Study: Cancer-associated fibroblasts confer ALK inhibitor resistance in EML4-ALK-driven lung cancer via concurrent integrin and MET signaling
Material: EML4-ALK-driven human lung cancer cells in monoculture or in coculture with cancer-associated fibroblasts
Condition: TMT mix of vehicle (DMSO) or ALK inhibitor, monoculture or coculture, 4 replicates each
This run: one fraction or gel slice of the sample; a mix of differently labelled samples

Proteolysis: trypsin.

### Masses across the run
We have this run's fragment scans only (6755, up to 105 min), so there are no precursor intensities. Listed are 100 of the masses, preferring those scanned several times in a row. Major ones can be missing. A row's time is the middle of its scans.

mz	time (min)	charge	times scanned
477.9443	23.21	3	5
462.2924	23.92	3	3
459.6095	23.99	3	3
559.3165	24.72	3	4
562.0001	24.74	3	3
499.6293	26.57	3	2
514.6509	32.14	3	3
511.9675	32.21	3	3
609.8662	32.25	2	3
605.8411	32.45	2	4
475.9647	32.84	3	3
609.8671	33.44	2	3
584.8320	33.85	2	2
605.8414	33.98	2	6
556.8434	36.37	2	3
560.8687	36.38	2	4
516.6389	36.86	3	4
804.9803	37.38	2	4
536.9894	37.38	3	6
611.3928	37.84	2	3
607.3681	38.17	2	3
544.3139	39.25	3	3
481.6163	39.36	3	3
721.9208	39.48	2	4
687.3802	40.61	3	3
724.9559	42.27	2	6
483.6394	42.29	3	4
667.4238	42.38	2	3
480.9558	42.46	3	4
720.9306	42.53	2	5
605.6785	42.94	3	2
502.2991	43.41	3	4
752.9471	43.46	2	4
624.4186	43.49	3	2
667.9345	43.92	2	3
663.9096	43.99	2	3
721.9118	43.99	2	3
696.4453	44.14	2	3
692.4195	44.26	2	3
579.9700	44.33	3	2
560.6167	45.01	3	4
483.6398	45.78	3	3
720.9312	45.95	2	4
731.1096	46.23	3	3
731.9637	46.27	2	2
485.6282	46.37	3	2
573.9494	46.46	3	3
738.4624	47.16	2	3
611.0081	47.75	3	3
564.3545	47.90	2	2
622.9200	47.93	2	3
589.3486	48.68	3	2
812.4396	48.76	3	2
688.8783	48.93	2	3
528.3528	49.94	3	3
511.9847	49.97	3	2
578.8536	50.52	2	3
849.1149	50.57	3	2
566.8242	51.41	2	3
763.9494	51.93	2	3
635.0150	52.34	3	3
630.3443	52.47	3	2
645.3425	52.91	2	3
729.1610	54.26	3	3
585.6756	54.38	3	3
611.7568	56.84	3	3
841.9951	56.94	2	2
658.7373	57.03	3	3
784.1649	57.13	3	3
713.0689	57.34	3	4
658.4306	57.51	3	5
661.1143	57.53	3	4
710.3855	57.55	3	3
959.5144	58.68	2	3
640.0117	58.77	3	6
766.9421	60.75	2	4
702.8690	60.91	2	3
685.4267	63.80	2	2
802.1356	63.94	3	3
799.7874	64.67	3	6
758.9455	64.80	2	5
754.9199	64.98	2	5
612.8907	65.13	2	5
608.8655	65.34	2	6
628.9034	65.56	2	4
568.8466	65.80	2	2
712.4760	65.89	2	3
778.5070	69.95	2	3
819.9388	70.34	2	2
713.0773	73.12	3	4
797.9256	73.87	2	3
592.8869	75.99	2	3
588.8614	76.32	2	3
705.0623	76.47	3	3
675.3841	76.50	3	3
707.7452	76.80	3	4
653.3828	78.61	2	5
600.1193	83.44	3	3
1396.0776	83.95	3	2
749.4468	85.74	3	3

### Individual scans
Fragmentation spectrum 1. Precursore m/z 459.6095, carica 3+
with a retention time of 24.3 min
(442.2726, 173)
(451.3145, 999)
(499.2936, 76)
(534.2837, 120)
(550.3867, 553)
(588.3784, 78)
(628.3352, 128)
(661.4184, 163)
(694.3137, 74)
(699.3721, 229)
Peptide matches: {"[TMTpro]-HGEAQVK[TMTpro]": "99%"}
Peak identities: {"y1": 451.3145, "y2": 550.3867, "b4": 699.3721, "b1": 442.2726, "y3-NH3": 661.4184, "b3": 628.3352, "b2": 499.2936}

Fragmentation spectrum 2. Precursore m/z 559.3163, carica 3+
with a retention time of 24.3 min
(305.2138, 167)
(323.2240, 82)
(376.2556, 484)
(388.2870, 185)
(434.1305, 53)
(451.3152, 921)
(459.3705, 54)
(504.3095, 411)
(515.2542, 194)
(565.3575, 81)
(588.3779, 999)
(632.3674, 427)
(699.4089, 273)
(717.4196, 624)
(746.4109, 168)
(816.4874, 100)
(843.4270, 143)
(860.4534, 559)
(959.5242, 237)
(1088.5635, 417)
Peptide matches: {"[TMTpro]-AQQNNVEHK[TMTpro]": "99%"}
Peak identities: {"y2": 588.3779, "y1": 451.3152, "y3": 717.4196, "b5": 860.4534, "b3": 632.3674, "b7": 1088.5635, "b2": 504.3095, "y3-H2O": 699.4089, "b6": 959.5242, "b4": 746.4109, "tag ion": 305.2138, "b5-NH3": 843.4270, "y4": 816.4874}

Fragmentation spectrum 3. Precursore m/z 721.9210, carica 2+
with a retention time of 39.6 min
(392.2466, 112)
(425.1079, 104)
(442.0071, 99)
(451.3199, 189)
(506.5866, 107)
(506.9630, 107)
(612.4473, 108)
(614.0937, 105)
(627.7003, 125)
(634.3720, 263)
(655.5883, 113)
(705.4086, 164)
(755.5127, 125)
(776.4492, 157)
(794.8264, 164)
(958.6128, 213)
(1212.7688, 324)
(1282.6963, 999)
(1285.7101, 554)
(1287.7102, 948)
Peptide matches: {"[TMTpro]-SLEAASEK[TMTpro]": "99%"}
Peak identities: {"b3": 634.3720, "y1": 451.3199, "b4": 705.4086, "b5": 776.4492, "b1": 392.2466}

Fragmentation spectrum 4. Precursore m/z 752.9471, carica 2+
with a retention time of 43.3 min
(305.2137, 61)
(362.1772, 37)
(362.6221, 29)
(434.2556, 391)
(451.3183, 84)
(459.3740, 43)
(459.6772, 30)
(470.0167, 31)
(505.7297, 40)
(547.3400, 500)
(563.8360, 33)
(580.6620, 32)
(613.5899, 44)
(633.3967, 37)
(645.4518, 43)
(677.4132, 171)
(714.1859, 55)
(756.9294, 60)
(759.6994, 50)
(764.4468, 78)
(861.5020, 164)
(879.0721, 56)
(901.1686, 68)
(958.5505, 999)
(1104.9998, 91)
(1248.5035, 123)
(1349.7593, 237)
Peptide matches: {"[TMTpro]-ELPPSPEK[TMTpro]": "99%"}
Peak identities: {"y6": 958.5505, "b2": 547.3400, "b1": 434.2556, "y3": 677.4132, "y5": 861.5020, "y1": 451.3183, "y4": 764.4468, "tag ion": 305.2137}

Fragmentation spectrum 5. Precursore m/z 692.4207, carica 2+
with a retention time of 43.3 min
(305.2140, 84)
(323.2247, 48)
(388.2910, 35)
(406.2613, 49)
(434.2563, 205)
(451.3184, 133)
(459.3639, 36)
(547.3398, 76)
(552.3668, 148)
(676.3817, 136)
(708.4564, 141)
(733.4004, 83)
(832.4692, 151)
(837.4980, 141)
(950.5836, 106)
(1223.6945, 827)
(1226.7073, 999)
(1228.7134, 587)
Peptide matches: {"[TMTpro]-EIEGVTK[TMTpro]": "99%"}
Peak identities: {"b1": 434.2563, "b5": 832.4692, "y2": 552.3668, "y4": 708.4564, "y5": 837.4980, "b3": 676.3817, "y1": 451.3184, "y6": 950.5836, "tag ion": 305.2140, "b4": 733.4004, "b2": 547.3398, "a1": 406.2613}

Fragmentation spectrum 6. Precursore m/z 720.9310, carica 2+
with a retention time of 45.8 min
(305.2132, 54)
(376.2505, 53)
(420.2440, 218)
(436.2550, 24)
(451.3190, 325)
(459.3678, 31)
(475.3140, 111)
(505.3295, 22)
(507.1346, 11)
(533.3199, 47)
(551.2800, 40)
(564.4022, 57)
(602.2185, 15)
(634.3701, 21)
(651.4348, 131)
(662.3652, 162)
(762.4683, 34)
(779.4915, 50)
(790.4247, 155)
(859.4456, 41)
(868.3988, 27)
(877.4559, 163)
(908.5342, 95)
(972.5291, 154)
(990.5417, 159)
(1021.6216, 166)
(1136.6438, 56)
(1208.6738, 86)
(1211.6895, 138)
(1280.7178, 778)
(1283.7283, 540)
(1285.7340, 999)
Peptide matches: {"[TMTpro]-DIEQSIK[TMTpro]": "99%"}
Peak identities: {"y1": 451.3190, "b1": 420.2440, "y6": 1021.6216, "b5": 877.4559, "b3": 662.3652, "b6": 990.5417, "b4": 790.4247, "b6-H2O": 972.5291, "y3": 651.4348, "y5": 908.5342, "y2": 564.4022, "tag ion": 305.2132, "y4": 779.4915, "b2": 533.3199, "b5-H2O": 859.4456, "y4-NH3": 762.4683, "a2": 505.3295, "a3": 634.3701}

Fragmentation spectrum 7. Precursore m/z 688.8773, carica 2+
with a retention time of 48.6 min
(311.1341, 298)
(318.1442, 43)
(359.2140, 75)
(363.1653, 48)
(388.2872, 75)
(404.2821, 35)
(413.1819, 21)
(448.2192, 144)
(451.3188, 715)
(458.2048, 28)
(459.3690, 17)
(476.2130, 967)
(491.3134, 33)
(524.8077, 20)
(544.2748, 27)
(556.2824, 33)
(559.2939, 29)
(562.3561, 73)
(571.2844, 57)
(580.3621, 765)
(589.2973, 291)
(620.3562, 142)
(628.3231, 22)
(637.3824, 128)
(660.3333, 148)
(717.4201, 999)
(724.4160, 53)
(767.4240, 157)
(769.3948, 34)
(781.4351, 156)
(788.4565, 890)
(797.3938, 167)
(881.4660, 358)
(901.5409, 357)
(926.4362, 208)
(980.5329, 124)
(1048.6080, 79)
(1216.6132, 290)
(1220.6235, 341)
Peptide matches: {"[Acetyl]-ATNFLAHEK[TMTpro]": "99%"}
Peak identities: {"y3": 717.4201, "b4": 476.2130, "y4": 788.4565, "y2": 580.3621, "y1": 451.3188, "y5": 901.5409, "b3-H2O": 311.1341, "b5": 589.2973, "b8": 926.4362, "b7": 797.3938, "b6": 660.3333, "a4": 448.2192, "y6": 1048.6080, "y2-H2O": 562.3561, "b5-H2O": 571.2844, "internal TNF": 363.1653, "a7": 769.3948, "b4-H2O": 458.2048, "y6++": 524.8077}

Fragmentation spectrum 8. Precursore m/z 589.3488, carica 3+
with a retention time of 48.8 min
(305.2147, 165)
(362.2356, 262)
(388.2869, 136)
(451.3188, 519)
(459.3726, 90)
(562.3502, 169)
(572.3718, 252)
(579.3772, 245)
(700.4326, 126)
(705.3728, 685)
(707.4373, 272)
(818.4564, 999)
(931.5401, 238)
Peptide matches: {"[TMTpro]-AEAELLQQQK[TMTpro]": "99%"}
Peak identities: {"b5": 818.4564, "b4": 705.3728, "y1": 451.3188, "y3": 707.4373, "y2": 579.3772, "b6": 931.5401, "y2-NH3": 562.3502, "tag ion": 305.2147}

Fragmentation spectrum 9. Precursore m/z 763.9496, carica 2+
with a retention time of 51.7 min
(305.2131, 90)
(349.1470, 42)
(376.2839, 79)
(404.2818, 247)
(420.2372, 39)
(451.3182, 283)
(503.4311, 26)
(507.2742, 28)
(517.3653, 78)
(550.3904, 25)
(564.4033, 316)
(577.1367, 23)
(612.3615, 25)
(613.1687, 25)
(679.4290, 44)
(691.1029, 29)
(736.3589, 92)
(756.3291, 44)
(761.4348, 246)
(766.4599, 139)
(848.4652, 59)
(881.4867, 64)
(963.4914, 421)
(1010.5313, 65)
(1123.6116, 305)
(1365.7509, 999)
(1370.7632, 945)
Peptide matches: {"[TMTpro]-VLEDSDLK[TMTpro]": "99%"}
Peak identities: {"b6": 963.4914, "y2": 564.4033, "y7": 1123.6116, "y1": 451.3182, "b1": 404.2818, "b4": 761.4348, "y4": 766.4599, "tag ion": 305.2131, "a1": 376.2839, "b2": 517.3653, "y6": 1010.5313, "y5": 881.4867, "b5": 848.4652, "y3": 679.4290}

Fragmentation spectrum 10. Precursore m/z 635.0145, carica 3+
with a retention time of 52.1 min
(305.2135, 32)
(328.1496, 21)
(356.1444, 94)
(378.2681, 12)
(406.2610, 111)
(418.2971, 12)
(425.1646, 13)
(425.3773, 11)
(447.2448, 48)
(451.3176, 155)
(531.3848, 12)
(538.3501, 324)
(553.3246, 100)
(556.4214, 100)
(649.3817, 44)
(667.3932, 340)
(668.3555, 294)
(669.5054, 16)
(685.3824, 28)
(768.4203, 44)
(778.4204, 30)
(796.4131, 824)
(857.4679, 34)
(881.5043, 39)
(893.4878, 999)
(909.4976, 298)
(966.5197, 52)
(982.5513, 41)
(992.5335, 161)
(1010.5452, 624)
Peptide matches: {"[TMTpro]-TFDQLTPEESK[TMTpro]": "99%"}
Peak identities: {"y5": 893.4878, "b4": 796.4131, "b6": 1010.5452, "y3": 667.3932, "y2": 538.3501, "b5": 909.4976, "b3": 668.3555, "b6-H2O": 992.5335, "y1": 451.3176, "b1": 406.2610, "b2": 553.3246, "internal PEE": 356.1444, "y5++": 447.2448, "a4": 768.4203, "y3-H2O": 649.3817, "a6": 982.5513, "a5": 881.5043, "tag ion": 305.2135, "y4-H2O": 778.4204, "internal TPE": 328.1496, "a1": 378.2681}

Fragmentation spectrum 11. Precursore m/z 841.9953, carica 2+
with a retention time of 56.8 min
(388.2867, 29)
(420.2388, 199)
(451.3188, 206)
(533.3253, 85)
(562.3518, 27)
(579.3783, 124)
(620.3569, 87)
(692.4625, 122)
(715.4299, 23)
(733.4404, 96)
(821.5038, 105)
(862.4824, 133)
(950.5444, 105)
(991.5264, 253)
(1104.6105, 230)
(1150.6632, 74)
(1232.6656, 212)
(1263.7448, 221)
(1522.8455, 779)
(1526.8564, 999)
Peptide matches: {"[TMTpro]-DLSLEEIQK[TMTpro]": "99%"}
Peak identities: {"b6": 991.5264, "b7": 1104.6105, "y8": 1263.7448, "b8": 1232.6656, "y1": 451.3188, "b1": 420.2388, "b5": 862.4824, "y2": 579.3783, "y3": 692.4625, "y5": 950.5444, "y4": 821.5038, "b4": 733.4404, "b3": 620.3569, "b2": 533.3253, "y7": 1150.6632, "y2-NH3": 562.3518, "b4-H2O": 715.4299}

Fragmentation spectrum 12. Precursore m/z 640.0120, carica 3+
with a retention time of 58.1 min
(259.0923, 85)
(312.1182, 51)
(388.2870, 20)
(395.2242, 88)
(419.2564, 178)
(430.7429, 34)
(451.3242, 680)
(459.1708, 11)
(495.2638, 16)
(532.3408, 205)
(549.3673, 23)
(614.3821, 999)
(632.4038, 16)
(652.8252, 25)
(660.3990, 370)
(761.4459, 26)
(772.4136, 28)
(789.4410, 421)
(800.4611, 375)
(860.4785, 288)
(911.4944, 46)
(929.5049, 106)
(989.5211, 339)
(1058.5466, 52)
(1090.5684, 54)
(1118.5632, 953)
Peptide matches: {"[TMTpro]-NLQEAEEWYK[TMTpro]": "99%"}
Peak identities: {"y2": 614.3821, "b7": 1118.5632, "y1": 451.3242, "b4": 789.4410, "y3": 800.4611, "b3": 660.3990, "b6": 989.5211, "b5": 860.4785, "b2": 532.3408, "b1": 419.2564, "y4": 929.5049, "internal EE": 259.0923, "a7": 1090.5684, "y5": 1058.5466, "y4-H2O": 911.4944, "b4-NH3": 772.4136, "a4": 761.4459, "a3": 632.4038, "internal EAEE": 459.1708}

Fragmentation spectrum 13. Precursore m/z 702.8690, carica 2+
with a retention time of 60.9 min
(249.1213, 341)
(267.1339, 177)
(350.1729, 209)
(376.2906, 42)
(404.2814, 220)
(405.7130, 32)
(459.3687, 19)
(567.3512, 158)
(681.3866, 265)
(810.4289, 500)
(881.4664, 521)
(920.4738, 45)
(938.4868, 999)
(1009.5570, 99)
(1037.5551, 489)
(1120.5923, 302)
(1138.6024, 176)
Peptide matches: {"[TMTpro]-VYNEAGVTFT": "99%"}
Peak identities: {"b6": 938.4868, "b5": 881.4664, "b4": 810.4289, "b7": 1037.5551, "y2-H2O": 249.1213, "b8-H2O": 1120.5923, "b3": 681.3866, "b1": 404.2814, "y3-H2O": 350.1729, "y2": 267.1339, "b8": 1138.6024, "a7": 1009.5570, "b6-H2O": 920.4738, "a1": 376.2906}

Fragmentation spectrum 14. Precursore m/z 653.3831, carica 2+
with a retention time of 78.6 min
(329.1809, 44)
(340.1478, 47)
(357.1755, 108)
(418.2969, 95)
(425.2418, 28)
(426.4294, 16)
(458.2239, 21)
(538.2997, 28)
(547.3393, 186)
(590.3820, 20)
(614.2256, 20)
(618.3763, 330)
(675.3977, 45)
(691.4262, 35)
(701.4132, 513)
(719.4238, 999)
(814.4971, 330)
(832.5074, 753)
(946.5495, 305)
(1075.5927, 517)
Peptide matches: {"[TMTpro]-LEATINELV": "99%"}
Peak identities: {"b4": 719.4238, "b5": 832.5074, "b7": 1075.5927, "b4-H2O": 701.4132, "b3": 618.3763, "b5-H2O": 814.4971, "b6": 946.5495, "b2": 547.3393, "internal INE": 357.1755, "b1": 418.2969, "internal TIN": 329.1809, "a4": 691.4262, "internal TINE": 458.2239, "a3": 590.3820}

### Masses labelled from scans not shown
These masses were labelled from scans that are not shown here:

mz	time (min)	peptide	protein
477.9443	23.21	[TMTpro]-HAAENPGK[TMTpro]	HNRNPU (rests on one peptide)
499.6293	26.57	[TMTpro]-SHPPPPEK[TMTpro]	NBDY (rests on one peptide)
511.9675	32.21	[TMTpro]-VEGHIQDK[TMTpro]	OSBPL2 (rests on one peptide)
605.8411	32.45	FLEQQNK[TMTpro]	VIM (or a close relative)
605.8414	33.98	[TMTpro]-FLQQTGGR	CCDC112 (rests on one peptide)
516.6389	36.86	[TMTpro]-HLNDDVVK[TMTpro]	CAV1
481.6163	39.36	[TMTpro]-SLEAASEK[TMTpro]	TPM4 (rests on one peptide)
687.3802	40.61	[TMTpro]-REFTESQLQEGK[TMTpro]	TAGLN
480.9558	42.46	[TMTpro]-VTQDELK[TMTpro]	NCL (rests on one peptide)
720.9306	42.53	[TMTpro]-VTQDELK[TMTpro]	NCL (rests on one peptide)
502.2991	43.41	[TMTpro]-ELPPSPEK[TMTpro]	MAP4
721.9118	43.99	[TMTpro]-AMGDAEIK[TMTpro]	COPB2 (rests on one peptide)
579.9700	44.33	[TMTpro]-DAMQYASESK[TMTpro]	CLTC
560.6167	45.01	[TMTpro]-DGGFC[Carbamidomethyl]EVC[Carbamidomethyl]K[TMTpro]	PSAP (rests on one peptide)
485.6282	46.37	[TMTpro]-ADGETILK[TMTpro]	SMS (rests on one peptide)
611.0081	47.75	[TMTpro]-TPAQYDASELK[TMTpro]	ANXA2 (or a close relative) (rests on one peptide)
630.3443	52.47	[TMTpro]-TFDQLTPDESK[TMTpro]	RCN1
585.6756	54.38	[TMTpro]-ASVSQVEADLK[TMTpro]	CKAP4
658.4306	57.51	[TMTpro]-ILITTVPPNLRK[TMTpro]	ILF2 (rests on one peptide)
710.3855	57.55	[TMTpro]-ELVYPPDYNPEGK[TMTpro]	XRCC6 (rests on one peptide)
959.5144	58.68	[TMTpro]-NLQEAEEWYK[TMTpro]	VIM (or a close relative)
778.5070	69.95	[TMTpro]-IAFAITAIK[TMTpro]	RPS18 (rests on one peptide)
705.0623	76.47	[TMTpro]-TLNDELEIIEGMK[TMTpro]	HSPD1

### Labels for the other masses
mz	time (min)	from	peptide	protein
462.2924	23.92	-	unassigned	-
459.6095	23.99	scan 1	[TMTpro]-HGEAQVK[TMTpro]	PGAM1 (or a close relative)
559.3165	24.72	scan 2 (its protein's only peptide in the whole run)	[TMTpro]-AQQNNVEHK[TMTpro]	RPS7 (rests on one peptide)
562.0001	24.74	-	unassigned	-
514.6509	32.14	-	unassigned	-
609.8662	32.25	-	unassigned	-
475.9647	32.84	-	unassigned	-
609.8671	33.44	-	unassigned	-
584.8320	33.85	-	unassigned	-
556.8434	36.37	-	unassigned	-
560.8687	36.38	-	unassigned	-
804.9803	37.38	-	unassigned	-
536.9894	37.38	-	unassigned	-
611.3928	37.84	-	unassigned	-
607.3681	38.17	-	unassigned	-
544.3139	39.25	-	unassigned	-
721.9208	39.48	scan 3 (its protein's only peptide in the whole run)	[TMTpro]-SLEAASEK[TMTpro]	TPM4 (rests on one peptide)
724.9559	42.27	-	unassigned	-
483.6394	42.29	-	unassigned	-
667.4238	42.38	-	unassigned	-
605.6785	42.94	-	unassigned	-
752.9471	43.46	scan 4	[TMTpro]-ELPPSPEK[TMTpro]	MAP4
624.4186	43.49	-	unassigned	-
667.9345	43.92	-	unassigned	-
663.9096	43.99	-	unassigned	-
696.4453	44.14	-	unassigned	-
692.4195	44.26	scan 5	[TMTpro]-EIEGVTK[TMTpro]	EXOC4
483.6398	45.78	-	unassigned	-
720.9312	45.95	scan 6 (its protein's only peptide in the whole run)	[TMTpro]-DIEQSIK[TMTpro]	ANXA4 (rests on one peptide)
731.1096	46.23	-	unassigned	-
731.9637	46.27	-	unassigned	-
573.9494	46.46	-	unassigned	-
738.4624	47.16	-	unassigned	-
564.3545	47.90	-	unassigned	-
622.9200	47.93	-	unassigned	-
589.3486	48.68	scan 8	[TMTpro]-AEAELLQQQK[TMTpro]	PLEC
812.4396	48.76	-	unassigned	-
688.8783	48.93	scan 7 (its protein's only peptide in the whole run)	[Acetyl]-ATNFLAHEK[TMTpro]	EEF1D (rests on one peptide)
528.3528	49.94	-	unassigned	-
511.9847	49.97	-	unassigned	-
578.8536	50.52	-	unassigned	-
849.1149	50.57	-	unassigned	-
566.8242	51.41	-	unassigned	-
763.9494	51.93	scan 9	[TMTpro]-VLEDSDLK[TMTpro]	HSPA5
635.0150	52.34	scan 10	[TMTpro]-TFDQLTPEESK[TMTpro]	CALU
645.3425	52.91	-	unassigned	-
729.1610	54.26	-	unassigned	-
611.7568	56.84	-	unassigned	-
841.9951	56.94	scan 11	[TMTpro]-DLSLEEIQK[TMTpro]	STMN1 (or a close relative)
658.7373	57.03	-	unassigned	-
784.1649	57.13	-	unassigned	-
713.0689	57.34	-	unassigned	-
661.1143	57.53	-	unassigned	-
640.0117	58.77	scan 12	[TMTpro]-NLQEAEEWYK[TMTpro]	VIM (or a close relative)
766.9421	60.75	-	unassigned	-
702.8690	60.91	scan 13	[TMTpro]-VYNEAGVTFT	GLUD1
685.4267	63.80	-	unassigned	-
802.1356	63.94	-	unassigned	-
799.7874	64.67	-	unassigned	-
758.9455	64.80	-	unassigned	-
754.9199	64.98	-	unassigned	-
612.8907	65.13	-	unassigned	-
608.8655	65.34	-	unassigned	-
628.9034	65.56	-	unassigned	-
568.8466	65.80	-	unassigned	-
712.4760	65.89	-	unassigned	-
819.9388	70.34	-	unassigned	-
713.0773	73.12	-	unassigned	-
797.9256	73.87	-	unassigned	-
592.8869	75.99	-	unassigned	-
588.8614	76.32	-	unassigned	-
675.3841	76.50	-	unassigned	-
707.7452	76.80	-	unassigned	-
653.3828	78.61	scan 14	[TMTpro]-LEATINELV	TXN
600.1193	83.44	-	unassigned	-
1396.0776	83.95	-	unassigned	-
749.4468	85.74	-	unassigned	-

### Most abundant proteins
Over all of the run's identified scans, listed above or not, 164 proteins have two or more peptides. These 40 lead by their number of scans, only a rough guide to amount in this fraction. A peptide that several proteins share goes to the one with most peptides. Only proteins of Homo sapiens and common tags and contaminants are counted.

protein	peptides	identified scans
Neuroblast differentiation-associated protein AHNAK (AHNAK, Q09666)	18	35
Filamin-A (FLNA, P21333)	7	20
Microtubule-associated protein 4 (MAP4, P27816)	6	15
Vimentin (VIM, P08670) (or a close relative)	2	13
Plectin (PLEC, Q15149)	6	12
60 kDa heat shock protein, mitochondrial (HSPD1, P10809)	3	10
Glutathione S-transferase omega-1 (GSTO1, P78417)	4	9
Cytoskeleton-associated protein 4 (CKAP4, Q07065)	4	8
Adenylyl cyclase-associated protein 1 (CAP1, Q01518)	3	8
Myosin-9 (MYH9, P35579)	4	7
Ribosome-binding protein 1 (RRBP1, Q9P2E9)	2	7
Filamin-B (FLNB, O75369)	4	6
DNA-dependent protein kinase catalytic subunit (PRKDC, P78527)	4	6
ATP synthase F(1) complex subunit alpha, mitochondrial (ATP5F1A, P25705)	4	6
Importin-5 (IPO5, O00410)	3	6
Tropomyosin alpha-1 chain (TPM1, P09493)	3	6
Keratin, type II cytoskeletal 1 (KRT1, P04264), a common contaminant	3	6
Caveolin-1 (CAV1, Q03135)	2	6
Calumenin (CALU, O43852)	2	6
Vinculin (VCL, P18206)	2	6
Nestin (NES, P48681)	2	6
Endoplasmic reticulum chaperone BiP (HSPA5, P11021)	2	6
Stalled ribosome sensor GCN1 (GCN1, Q92616)	4	5
Microtubule-associated protein 1A (MAP1A, P78559)	4	5
Collagen alpha-1(I) chain (COL1A1, P02452)	4	5
Cation-independent mannose-6-phosphate receptor (IGF2R, P11717)	4	5
Utrophin (UTRN, P46939)	3	5
Microtubule-associated protein 1B (MAP1B, P46821)	3	5
La-related protein 1 (LARP1, Q6PKG0)	3	5
Nuclear mitotic apparatus protein 1 (NUMA1, Q14980)	3	5
Uveal autoantigen with coiled-coil domains and ankyrin repeats (UACA, Q9BZF9)	3	5
Glycine--tRNA ligase (GARS1, P41250)	2	5
Fructose-bisphosphate aldolase A (ALDOA, P04075)	2	5
Protein LYRIC (MTDH, Q86UE4)	2	5
SERPINE1 mRNA-binding protein 1 (SERBP1, Q8NC51)	2	5
Thioredoxin (TXN, P10599)	2	5
Stathmin (STMN1, P16949) (or a close relative)	2	5
Spectrin beta chain, non-erythrocytic 1 (SPTBN1, Q01082)	4	4
CAP-Gly domain-containing linker protein 2 (CLIP2, Q9UDT6)	4	4
DnaJ homolog subfamily C member 3 (DNAJC3, Q13217)	4	4